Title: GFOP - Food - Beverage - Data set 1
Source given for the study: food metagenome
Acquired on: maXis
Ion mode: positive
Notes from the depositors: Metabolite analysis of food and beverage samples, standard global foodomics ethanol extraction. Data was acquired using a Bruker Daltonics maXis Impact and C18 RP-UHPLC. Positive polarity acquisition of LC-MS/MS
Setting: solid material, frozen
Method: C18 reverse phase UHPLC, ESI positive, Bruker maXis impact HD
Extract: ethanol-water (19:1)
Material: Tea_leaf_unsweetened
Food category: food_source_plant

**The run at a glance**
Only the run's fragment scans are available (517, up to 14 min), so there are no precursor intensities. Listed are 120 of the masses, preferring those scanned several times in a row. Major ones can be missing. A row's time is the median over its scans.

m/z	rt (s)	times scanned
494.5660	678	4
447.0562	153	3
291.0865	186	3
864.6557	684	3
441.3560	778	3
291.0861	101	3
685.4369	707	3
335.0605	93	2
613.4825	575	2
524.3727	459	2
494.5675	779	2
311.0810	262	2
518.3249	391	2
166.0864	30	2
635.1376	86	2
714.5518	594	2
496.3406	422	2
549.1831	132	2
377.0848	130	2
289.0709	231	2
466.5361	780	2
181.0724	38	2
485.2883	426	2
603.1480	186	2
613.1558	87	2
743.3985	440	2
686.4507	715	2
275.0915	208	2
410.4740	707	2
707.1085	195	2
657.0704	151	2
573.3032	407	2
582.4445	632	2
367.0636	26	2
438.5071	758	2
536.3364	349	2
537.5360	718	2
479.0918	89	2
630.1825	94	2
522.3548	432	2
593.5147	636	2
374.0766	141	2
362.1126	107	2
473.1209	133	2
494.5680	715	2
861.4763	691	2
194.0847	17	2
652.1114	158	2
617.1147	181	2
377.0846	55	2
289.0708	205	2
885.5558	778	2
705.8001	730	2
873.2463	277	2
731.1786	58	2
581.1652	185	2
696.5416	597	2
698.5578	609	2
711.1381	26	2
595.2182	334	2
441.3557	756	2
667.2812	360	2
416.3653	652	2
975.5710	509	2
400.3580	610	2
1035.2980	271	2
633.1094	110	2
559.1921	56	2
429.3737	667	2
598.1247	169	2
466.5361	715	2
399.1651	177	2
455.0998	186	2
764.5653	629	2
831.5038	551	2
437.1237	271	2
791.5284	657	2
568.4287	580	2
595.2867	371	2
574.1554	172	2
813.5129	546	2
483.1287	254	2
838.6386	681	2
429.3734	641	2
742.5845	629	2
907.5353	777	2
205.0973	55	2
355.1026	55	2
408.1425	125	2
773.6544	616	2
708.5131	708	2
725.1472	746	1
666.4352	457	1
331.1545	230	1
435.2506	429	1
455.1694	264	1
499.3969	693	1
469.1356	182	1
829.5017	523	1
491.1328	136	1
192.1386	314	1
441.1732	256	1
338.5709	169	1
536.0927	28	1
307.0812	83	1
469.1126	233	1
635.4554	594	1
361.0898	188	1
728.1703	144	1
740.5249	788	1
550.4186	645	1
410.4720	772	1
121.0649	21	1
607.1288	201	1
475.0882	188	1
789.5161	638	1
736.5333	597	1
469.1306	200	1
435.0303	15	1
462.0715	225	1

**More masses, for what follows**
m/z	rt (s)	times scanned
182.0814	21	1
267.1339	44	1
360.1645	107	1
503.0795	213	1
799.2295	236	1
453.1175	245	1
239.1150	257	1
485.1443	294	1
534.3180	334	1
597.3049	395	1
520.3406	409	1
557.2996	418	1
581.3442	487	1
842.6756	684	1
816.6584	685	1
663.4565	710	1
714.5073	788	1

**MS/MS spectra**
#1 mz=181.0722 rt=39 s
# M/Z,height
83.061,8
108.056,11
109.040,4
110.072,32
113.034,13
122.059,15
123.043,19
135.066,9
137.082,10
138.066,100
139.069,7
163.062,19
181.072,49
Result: Neutral formula C7H8N4O2 ([M+H]+); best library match Theobromine, SMILES Cn1cnc2c1c(=O)[nH]c(=O)n2C.
Assigned peaks:
  83.061: C4H7N2+
  108.056: C5H6N3+
  109.040: C5H5N2O+
  110.072: C5H8N3+
  113.034: C4H5N2O2+
  122.059: C5H6N4+•
  123.043: C5H5N3O+•
  135.066: C6H7N4+
  137.082: C6H9N4+
  138.066: C6H8N3O+
  163.062: C7H7N4O+
  181.072: C7H9N4O2+ (precursor)

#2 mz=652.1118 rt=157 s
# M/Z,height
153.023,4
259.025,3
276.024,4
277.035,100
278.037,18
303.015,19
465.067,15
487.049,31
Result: [M+NH4]+ of C27H22O18: Corilagin, O=C(OC1OC2COC(=O)c3cc(O)c(O)c(O)c3-c3c(cc(O)c(O)c3O)C(=O)OC(C2O)C1O)c1cc(O)c(O)c(O)c1, or an isomer much like it. (p = 0.96). Likely class: Tannins.
Structure candidates for C27H22O18 [M+NH4]+, most likely first:
  Corilagin, O=C(OC1OC2COC(=O)c3cc(O)c(O)c(O)c3-c3c(cc(O)c(O)c3O)C(=O)OC(C2O)C1O)c1cc(O)c(O)c(O)c1: 17%
  Strictinin, O=C(OC1OC2COC(=O)c3cc(O)c(O)c(O)c3-c3c(cc(O)c(O)c3O)C(=O)OC2C(O)C1O)c1cc(O)c(O)c(O)c1: 7%
  sanguiin h4, O=C(OC1OC(CO)C(O)C2OC(=O)c3cc(O)c(O)c(O)c3-c3c(cc(O)c(O)c3O)C(=O)OC12)c1cc(O)c(O)c(O)c1: 5%
  Hippomannin A, O=CC(OC(=O)c1cc(O)c(O)c(O)c1)C(O)C1OC(=O)c2cc(O)c(O)c(O)c2-c2c(cc(O)c(O)c2O)C(=O)OCC1O: 5%
  O=C(OC(C(=O)CO)C1OC(=O)c2cc(O)c(O)c(O)c2-c2c(cc(O)c(O)c2O)C(=O)OCC1O)c1cc(O)c(O)c(O)c1: 4%
  not listed: 62%
Assigned peaks:
  277.035: C13H9O7+
  465.067: C20H17O13+

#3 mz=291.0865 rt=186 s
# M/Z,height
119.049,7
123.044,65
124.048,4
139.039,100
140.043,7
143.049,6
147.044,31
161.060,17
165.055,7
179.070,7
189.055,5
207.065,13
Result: epicatechin, C15H14O6, [M+H]+, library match (level 2). SMILES Oc1cc(O)c2c(c1)OC(c1ccc(O)c(O)c1)C(O)C2 The isomer 3`,4,4`,5,7-Pentahydroxyflavan (Oc1cc(O)c2c(c1)OC(c1ccc(O)c(O)c1)CC2O) fits about as well.
Assigned peaks:
  119.049: C8H7O+
  123.044: C7H7O2+
  139.039: C7H7O3+
  143.049: C10H7O+
  147.044: C9H7O2+
  161.060: C10H9O2+
  165.055: C9H9O3+
  179.070: C10H11O3+
  189.055: C11H9O3+
  207.065: C11H11O4+

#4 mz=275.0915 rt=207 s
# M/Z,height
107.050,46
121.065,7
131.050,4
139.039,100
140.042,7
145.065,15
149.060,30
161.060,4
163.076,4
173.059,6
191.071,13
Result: Afzelechin, C15H14O5, [M+H]+, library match (level 2). SMILES Oc1ccc(C2Oc3cc(O)cc(O)c3CC2O)cc1.
Assigned peaks:
  107.050: C7H7O+ hydroxybenzyl
  121.065: C8H9O+
  131.050: C9H7O+
  139.039: C7H7O3+
  145.065: C10H9O+
  149.060: C9H9O2+
  161.060: C10H9O2+
  163.076: C10H11O2+
  191.071: C11H11O3+

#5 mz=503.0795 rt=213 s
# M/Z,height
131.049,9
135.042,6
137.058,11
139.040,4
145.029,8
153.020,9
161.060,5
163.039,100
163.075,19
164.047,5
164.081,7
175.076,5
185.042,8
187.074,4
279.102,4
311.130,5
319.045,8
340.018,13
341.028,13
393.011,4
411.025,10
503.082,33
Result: [M+Na]+ of C21H20O13; a weak lead is Myricetin-3-O-galactoside, O=c1c(OC2OC(CO)C(O)C(O)C2O)c(-c2cc(O)c(O)c(O)c2)oc2cc(O)cc(O)c12 or something close to it. (p = 0.60).
Structure candidates for C21H20O13 [M+Na]+, most likely first:
  Myricetin-3-O-galactoside, O=c1c(OC2OC(CO)C(O)C(O)C2O)c(-c2cc(O)c(O)c(O)c2)oc2cc(O)cc(O)c12: 16%
  not listed: 84%
Assigned peaks:
  131.049: C9H7O+
  135.042: C6H8NaO2+
  137.058: C6H10NaO2+
  139.040: C7H7O3+
  145.029: C9H5O2+
  161.060: C10H9O2+
  163.039: C9H7O3+
  163.075: C10H11O2+
  175.076: C11H11O2+
  185.042: C6H10NaO5+
  319.045: C15H11O8+
  341.028: C15H10NaO8+
  503.082: C21H20NaO13+ (precursor)

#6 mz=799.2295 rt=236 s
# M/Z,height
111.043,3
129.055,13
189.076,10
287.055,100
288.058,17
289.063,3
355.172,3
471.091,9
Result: [M+H]+ of C35H42O21; a weak lead is CC(=O)OC1C(C)OC(OCC2OC(Oc3c(-c4ccc(O)cc4)oc4cc(O)cc(O)c4c3=O)C(O)C(O)C2O)C(O)C1OC1OC(CO)C(O)C(O)C1O or something close to it. (p = 0.51). Likely class: Flavonoids.
Assigned peaks:
  129.055: C6H9O3+
  189.076: C8H13O5+
  287.055: C15H11O6+
  471.091: C23H19O11+

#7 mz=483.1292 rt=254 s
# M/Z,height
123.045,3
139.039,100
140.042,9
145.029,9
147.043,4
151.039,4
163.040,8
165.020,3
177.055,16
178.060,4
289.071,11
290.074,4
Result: [M+H]+ of C25H22O10; a weak lead is Epigallocatechin-3-O-ferulate, COc1cc(C=CC(=O)OC2Cc3c(O)cc(O)cc3OC2c2cc(O)c(O)c(O)c2)ccc1O or something close to it. (p = 0.52).
Structure candidates for C25H22O10 [M+H]+, most likely first:
  Epigallocatechin-3-O-ferulate, COc1cc(C=CC(=O)OC2Cc3c(O)cc(O)cc3OC2c2cc(O)c(O)c(O)c2)ccc1O: 36%
  not listed: 64%
Assigned peaks:
  139.039: C7H7O3+
  145.029: C9H5O2+
  147.043: C9H7O2+
  151.039: C8H7O3+
  163.040: C9H7O3+
  177.055: C10H9O3+
  289.071: C15H13O6+

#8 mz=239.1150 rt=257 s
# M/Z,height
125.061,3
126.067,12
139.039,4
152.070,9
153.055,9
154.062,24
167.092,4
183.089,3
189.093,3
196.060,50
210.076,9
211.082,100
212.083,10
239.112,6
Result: Tentatively 8-Ethoxycaffeine, CCOc1nc2c(c(=O)n(C)c(=O)n2C)n1C (C10H14N4O3, [M+H]+). (p = 0.69). Likely class: Imidazopyrimidines.
Structure candidates for C10H14N4O3 [M+H]+, most likely first:
  8-Ethoxycaffeine, CCOc1nc2c(c(=O)n(C)c(=O)n2C)n1C: 69%
  not listed: 31%
Assigned peaks:
  126.067: C5H8N3O+
  152.070: C8H10NO2+
  153.055: C8H9O3+
  154.062: C6H8N3O2+
  196.060: C7H8N4O3+•
  211.082: C8H11N4O3+
  239.112: C10H15N4O3+ (precursor)

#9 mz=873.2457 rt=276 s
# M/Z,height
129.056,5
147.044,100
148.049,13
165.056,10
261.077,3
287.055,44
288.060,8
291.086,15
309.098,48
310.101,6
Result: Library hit: camellikaempferoside A; C41H44O21; [M+H]+; CC1OC(OCC2OC(Oc3c(-c4ccc(O)cc4)oc4cc(O)cc(O)c4c3=O)C(OC(=O)C=Cc3ccc(O)cc3)C(OC3OCC(O)C(O)C3O)C2O)C(O)C(O)C1O. Regioisomers cannot be ruled out by MS2.
Assigned peaks:
  129.056: C6H9O3+
  147.044: C9H7O2+
  165.056: C9H9O3+
  261.077: C14H13O5+
  287.055: C15H11O6+
  291.086: C15H15O6+
  309.098: C15H17O7+

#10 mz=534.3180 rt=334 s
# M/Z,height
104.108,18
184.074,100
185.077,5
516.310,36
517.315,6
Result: Tentatively the lipid LPC 18:3;O (C26H48NO8P, [M+H]+). (p = 0.50).
Assigned peaks:
  104.108: C5H14NO+
  184.074: C5H15NO4P+
  516.310: C26H47NO7P+

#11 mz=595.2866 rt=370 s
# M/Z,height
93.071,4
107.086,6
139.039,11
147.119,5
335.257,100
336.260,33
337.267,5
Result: Tentatively the lipid LPI 18:3 (C27H47O12P, [M+H]+). (p = 0.63).
Assigned peaks:
  93.071: C7H9+
  107.086: C8H11+
  139.039: C7H7O3+
  335.257: C21H35O3+

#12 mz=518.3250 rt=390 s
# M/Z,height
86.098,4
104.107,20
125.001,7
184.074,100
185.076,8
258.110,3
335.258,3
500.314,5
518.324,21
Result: Fragments are those of a lysophosphatidylcholine. Mass fits LPC 18:3, C26H48NO7P, as [M+H]+.
Assigned peaks:
  104.107: C5H14NO+
  125.001: C2H6O4P+
  184.074: C5H15NO4P+
  500.314: C26H47NO6P+
  518.324: C26H49NO7P+ (precursor)

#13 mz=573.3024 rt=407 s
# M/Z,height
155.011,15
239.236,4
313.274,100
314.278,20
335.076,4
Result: Probably LPI 16:0, C25H49O12P, as [M+H]+. (p = 0.90).
Assigned peaks:
  155.011: C3H8O5P+
  313.274: C19H37O3+

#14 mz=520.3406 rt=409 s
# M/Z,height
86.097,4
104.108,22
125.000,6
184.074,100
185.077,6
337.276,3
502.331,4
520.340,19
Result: Lipid: LPC 18:2 (C26H50NO7P, [M+H]+). Double-bond position and branching are not determined.
Assigned peaks:
  104.108: C5H14NO+
  125.000: C2H6O4P+
  184.074: C5H15NO4P+
  502.331: C26H49NO6P+
  520.340: C26H51NO7P+ (precursor)

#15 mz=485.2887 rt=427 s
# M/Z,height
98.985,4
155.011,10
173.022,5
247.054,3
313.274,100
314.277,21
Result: [M+H]+ of LPG 16:0, C22H45O9P; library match, given at the level the spectrum supports.
Assigned peaks:
  155.011: C3H8O5P+
  173.022: C3H10O6P+
  313.274: C19H37O3+

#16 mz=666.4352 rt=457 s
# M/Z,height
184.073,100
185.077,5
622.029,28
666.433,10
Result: Tentatively the lipid PC 25:1;O2 (C33H64NO10P, [M+H]+). (p = 0.82).
Assigned peaks:
  184.073: C5H15NO4P+
  666.433: C33H65NO10P+ (precursor)

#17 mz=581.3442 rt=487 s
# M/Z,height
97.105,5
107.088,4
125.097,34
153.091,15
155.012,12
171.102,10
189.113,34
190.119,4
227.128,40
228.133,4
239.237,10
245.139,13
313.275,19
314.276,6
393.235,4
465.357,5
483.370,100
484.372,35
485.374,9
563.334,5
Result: Tentatively the lipid PA 25:1;O2 (C28H53O10P, [M+H]+). (p = 0.98).
Assigned peaks:
  125.097: C8H13O+
  153.091: C9H13O2+
  155.012: C3H8O5P+
  171.102: C9H15O3+
  189.113: C9H17O4+
  227.128: C12H19O4+
  239.237: C16H31O+
  245.139: C12H21O5+
  313.275: C19H37O3+
  483.370: C28H51O6+
  563.334: C28H52O9P+

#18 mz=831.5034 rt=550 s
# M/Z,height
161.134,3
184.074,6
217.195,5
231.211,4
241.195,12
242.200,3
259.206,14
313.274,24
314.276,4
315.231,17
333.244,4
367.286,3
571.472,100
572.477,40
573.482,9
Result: Tentatively the lipid PI 34:4 (C43H75O13P, [M+H]+). (p = 0.50).
Assigned peaks:
  217.195: C16H25+
  231.211: C17H27+
  241.195: C18H25+
  259.206: C18H27O+
  313.274: C19H37O3+
  315.231: C21H31O2+
  333.244: C21H33O3+
  571.472: C37H63O4+

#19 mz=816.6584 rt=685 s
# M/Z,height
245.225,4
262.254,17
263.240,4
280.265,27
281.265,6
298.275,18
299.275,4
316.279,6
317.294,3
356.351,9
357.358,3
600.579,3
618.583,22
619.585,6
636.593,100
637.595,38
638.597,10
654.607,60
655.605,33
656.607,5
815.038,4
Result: Tentatively the lipid HexCer 40:1;O4 (C46H89NO10, [M+H]+). (p = 0.67).
Assigned peaks:
  262.254: C18H32N+
  280.265: C18H34NO+
  298.275: C18H36NO2+
  618.583: C40H76NO3+
  636.593: C40H78NO4+
  654.607: C40H80NO5+
  655.605: C44H79O3+

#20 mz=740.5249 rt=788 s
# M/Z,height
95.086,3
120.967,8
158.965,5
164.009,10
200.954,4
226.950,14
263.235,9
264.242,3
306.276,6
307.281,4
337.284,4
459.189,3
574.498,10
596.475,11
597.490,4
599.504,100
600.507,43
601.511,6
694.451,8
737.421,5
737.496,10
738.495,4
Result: Fragments are those of a phosphatidylethanolamine. Mass fits PE 36:4, C41H74NO8P, as [M+H]+.
Assigned peaks:
  597.490: C39H65O4+
  599.504: C39H67O4+

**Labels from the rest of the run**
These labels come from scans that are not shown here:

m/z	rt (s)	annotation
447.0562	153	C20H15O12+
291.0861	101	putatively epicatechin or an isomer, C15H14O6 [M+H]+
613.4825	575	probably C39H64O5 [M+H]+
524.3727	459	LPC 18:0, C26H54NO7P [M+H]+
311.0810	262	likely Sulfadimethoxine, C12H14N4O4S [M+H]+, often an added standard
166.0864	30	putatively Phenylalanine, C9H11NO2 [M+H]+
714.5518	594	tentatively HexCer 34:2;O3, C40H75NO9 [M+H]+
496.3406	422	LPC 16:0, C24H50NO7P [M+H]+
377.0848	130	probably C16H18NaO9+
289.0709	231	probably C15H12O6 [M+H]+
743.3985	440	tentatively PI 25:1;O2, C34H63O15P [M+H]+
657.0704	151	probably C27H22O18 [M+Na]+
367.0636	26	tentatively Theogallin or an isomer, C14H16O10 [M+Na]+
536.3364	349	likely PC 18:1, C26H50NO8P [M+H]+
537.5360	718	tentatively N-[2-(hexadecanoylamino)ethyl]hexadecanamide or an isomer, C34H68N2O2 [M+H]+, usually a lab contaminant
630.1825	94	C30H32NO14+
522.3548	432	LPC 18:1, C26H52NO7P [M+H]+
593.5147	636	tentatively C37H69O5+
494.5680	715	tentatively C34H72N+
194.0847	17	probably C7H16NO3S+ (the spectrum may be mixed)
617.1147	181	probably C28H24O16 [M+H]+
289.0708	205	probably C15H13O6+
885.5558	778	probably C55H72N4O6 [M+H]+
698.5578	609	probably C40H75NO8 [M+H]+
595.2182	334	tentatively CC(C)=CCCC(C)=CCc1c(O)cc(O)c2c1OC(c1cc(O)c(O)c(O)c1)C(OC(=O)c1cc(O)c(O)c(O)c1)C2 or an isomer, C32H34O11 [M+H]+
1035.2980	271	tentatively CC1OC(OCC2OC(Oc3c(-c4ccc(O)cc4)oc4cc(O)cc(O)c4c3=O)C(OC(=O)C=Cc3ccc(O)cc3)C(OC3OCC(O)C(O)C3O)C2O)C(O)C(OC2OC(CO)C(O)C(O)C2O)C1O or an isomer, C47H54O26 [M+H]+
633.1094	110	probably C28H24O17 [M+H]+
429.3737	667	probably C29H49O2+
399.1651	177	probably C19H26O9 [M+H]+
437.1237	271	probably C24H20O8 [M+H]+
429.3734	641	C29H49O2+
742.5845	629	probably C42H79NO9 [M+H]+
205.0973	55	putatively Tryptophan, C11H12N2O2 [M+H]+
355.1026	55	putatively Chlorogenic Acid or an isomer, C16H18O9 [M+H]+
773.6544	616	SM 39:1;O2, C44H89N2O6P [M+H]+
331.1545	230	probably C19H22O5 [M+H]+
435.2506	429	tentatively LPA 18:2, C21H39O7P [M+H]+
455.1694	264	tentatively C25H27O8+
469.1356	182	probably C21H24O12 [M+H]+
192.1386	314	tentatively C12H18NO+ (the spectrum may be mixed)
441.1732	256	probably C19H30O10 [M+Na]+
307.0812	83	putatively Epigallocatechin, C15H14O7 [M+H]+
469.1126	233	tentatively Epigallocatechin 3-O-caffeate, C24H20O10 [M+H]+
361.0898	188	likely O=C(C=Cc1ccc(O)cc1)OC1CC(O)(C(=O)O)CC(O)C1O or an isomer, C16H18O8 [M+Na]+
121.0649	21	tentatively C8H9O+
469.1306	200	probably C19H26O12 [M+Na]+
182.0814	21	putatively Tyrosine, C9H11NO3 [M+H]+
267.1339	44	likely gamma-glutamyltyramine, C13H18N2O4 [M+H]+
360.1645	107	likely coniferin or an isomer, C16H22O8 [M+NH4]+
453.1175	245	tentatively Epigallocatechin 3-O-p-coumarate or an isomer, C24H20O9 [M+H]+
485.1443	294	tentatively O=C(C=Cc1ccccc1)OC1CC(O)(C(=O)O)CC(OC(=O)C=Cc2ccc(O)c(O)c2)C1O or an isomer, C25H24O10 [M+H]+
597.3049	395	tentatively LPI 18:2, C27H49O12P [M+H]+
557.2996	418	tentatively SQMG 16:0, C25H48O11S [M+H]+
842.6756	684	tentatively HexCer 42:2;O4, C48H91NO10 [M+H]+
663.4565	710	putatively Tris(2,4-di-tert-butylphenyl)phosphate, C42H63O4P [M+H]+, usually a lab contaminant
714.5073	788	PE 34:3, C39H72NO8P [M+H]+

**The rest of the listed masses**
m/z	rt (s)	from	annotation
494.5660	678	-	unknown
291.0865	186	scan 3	putatively epicatechin or an isomer, C15H14O6 [M+H]+
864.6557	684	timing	probably [M+Na]+ of the molecule that gives 842.6756 (tentatively HexCer 42:2;O4)
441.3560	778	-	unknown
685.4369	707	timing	probably [M+Na]+ of the molecule that gives 663.4565 (putatively Tris(2,4-di-tert-butylphenyl)phosphate), usually a lab contaminant
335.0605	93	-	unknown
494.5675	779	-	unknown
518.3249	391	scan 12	LPC 18:3, C26H48NO7P [M+H]+
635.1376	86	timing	probably [2M+Na]+ of the molecule that gives 307.0812 (putatively Epigallocatechin)
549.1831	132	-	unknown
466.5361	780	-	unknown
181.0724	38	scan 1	putatively Theobromine, C7H8N4O2 [M+H]+
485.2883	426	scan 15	putatively LPG 16:0, C22H45O9P [M+H]+
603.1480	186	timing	probably [2M+Na]+ of the molecule that gives 291.0865 (putatively epicatechin or an isomer)
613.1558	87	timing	probably [2M+H]+ of the molecule that gives 307.0812 (putatively Epigallocatechin)
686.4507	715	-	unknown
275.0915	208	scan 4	putatively Afzelechin, C15H14O5 [M+H]+
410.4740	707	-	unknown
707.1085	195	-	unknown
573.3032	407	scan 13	likely LPI 16:0, C25H49O12P [M+H]+
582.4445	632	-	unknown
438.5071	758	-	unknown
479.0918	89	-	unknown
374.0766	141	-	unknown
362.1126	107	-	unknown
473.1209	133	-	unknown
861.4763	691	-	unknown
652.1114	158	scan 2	Corilagin or an isomer, C27H22O18 [M+NH4]+
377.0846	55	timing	probably [M+Na]+ of the molecule that gives 355.1026 (putatively Chlorogenic Acid or an isomer)
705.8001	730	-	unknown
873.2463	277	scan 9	putatively camellikaempferoside A or an isomer, C41H44O21 [M+H]+
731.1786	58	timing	probably [2M+Na]+ of the molecule that gives 355.1026 (putatively Chlorogenic Acid or an isomer)
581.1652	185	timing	probably [2M+H]+ of the molecule that gives 291.0865 (putatively epicatechin or an isomer)
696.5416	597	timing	probably [M+H-H2O]+ of the molecule that gives 714.5518 (tentatively HexCer 34:2;O3)
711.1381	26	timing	probably [2M+Na]+ of the molecule that gives 367.0636 (tentatively Theogallin or an isomer)
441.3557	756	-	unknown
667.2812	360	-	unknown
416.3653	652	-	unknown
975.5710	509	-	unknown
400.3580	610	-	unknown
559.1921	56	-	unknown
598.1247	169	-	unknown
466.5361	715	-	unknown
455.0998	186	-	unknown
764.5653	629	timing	probably [M+Na]+ of the molecule that gives 742.5845 (C42H79NO9)
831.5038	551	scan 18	tentatively PI 34:4, C43H75O13P [M+H]+
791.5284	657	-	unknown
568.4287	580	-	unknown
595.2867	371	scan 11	tentatively LPI 18:3, C27H47O12P [M+H]+
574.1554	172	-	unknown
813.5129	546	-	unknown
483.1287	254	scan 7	tentatively Epigallocatechin-3-O-ferulate or an isomer, C25H22O10 [M+H]+
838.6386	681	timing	probably [M+Na]+ of the molecule that gives 816.6584 (tentatively HexCer 40:1;O4)
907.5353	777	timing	probably [M+Na]+ of the molecule that gives 885.5558 (C55H72N4O6)
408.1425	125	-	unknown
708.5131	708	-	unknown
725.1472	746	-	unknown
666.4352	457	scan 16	tentatively PC 25:1;O2, C33H64NO10P [M+H]+
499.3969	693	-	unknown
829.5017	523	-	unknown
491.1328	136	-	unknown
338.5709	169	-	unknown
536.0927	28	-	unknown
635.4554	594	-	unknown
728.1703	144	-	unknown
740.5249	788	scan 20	PE 36:4, C41H74NO8P [M+H]+
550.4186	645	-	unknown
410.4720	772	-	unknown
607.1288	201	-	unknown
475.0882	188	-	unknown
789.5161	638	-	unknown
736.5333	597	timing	probably [M+Na]+ of the molecule that gives 714.5518 (tentatively HexCer 34:2;O3)
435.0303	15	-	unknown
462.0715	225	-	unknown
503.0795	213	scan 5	tentatively Myricetin-3-O-galactoside or an isomer, C21H20O13 [M+Na]+
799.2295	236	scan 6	tentatively CC(=O)OC1C(C)OC(OCC2OC(Oc3c(-c4ccc(O)cc4)oc4cc(O)cc(O)c4c3=O)C(O)C(O)C2O)C(O)C1OC1OC(CO)C(O)C(O)C1O or an isomer, C35H42O21 [M+H]+
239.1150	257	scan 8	tentatively 8-Ethoxycaffeine, C10H14N4O3 [M+H]+
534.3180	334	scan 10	tentatively LPC 18:3;O, C26H48NO8P [M+H]+
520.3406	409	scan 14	LPC 18:2, C26H50NO7P [M+H]+
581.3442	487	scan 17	tentatively PA 25:1;O2, C28H53O10P [M+H]+
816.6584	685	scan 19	tentatively HexCer 40:1;O4, C46H89NO10 [M+H]+

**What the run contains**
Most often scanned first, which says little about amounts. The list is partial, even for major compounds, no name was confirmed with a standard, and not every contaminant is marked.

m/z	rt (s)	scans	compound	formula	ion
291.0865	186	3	putatively epicatechin or an isomer	C15H14O6	[M+H]+
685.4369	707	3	putatively Tris(2,4-di-tert-butylphenyl)phosphate, usually a lab contaminant	C42H63O4P	probably [M+Na]+
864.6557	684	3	tentatively HexCer 42:2;O4	C48H91NO10	probably [M+Na]+
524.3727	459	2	LPC 18:0	C26H54NO7P	[M+H]+
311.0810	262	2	likely Sulfadimethoxine, often an added standard	C12H14N4O4S	[M+H]+
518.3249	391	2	LPC 18:3	C26H48NO7P	[M+H]+
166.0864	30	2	putatively Phenylalanine	C9H11NO2	[M+H]+
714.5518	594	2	tentatively HexCer 34:2;O3	C40H75NO9	[M+H]+
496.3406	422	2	LPC 16:0	C24H50NO7P	[M+H]+
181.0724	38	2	putatively Theobromine	C7H8N4O2	[M+H]+
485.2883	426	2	putatively LPG 16:0	C22H45O9P	[M+H]+
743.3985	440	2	tentatively PI 25:1;O2	C34H63O15P	[M+H]+
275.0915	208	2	putatively Afzelechin	C15H14O5	[M+H]+
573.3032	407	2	likely LPI 16:0	C25H49O12P	[M+H]+
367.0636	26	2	tentatively Theogallin or an isomer	C14H16O10	[M+Na]+
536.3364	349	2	likely PC 18:1	C26H50NO8P	[M+H]+
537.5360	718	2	tentatively N-[2-(hexadecanoylamino)ethyl]hexadecanamide or an isomer, usually a lab contaminant	C34H68N2O2	[M+H]+
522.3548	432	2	LPC 18:1	C26H52NO7P	[M+H]+
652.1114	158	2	Corilagin or an isomer	C27H22O18	[M+NH4]+
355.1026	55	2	putatively Chlorogenic Acid or an isomer	C16H18O9	[M+H]+
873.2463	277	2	putatively camellikaempferoside A or an isomer	C41H44O21	[M+H]+
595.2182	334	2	tentatively CC(C)=CCCC(C)=CCc1c(O)cc(O)c2c1OC(c1cc(O)c(O)c(O)c1)C(OC(=O)c1cc(O)c(O)c(O)c1)C2 or an isomer	C32H34O11	[M+H]+
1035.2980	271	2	tentatively CC1OC(OCC2OC(Oc3c(-c4ccc(O)cc4)oc4cc(O)cc(O)c4c3=O)C(OC(=O)C=Cc3ccc(O)cc3)C(OC3OCC(O)C(O)C3O)C2O)C(O)C(OC2OC(CO)C(O)C(O)C2O)C1O or an isomer	C47H54O26	[M+H]+
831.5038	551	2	tentatively PI 34:4	C43H75O13P	[M+H]+
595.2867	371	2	tentatively LPI 18:3	C27H47O12P	[M+H]+
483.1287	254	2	tentatively Epigallocatechin-3-O-ferulate or an isomer	C25H22O10	[M+H]+
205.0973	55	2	putatively Tryptophan	C11H12N2O2	[M+H]+
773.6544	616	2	SM 39:1;O2	C44H89N2O6P	[M+H]+
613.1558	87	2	putatively Epigallocatechin	C15H14O7	probably [2M+H]+
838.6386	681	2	tentatively HexCer 40:1;O4	C46H89NO10	probably [M+Na]+
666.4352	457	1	tentatively PC 25:1;O2	C33H64NO10P	[M+H]+
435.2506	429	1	tentatively LPA 18:2	C21H39O7P	[M+H]+
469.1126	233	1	tentatively Epigallocatechin 3-O-caffeate	C24H20O10	[M+H]+
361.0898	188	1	likely O=C(C=Cc1ccc(O)cc1)OC1CC(O)(C(=O)O)CC(O)C1O or an isomer	C16H18O8	[M+Na]+
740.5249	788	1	PE 36:4	C41H74NO8P	[M+H]+
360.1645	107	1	likely coniferin or an isomer	C16H22O8	[M+NH4]+
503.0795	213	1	tentatively Myricetin-3-O-galactoside or an isomer	C21H20O13	[M+Na]+
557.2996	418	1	tentatively SQMG 16:0	C25H48O11S	[M+H]+
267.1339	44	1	likely gamma-glutamyltyramine	C13H18N2O4	[M+H]+
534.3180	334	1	tentatively LPC 18:3;O	C26H48NO8P	[M+H]+
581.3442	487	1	tentatively PA 25:1;O2	C28H53O10P	[M+H]+
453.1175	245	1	tentatively Epigallocatechin 3-O-p-coumarate or an isomer	C24H20O9	[M+H]+
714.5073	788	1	PE 34:3	C39H72NO8P	[M+H]+
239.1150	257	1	tentatively 8-Ethoxycaffeine	C10H14N4O3	[M+H]+
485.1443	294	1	tentatively O=C(C=Cc1ccccc1)OC1CC(O)(C(=O)O)CC(OC(=O)C=Cc2ccc(O)c(O)c2)C1O or an isomer	C25H24O10	[M+H]+
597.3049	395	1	tentatively LPI 18:2	C27H49O12P	[M+H]+
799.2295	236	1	tentatively CC(=O)OC1C(C)OC(OCC2OC(Oc3c(-c4ccc(O)cc4)oc4cc(O)cc(O)c4c3=O)C(O)C(O)C2O)C(O)C1OC1OC(CO)C(O)C(O)C1O or an isomer	C35H42O21	[M+H]+
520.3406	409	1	LPC 18:2	C26H50NO7P	[M+H]+
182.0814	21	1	putatively Tyrosine	C9H11NO3	[M+H]+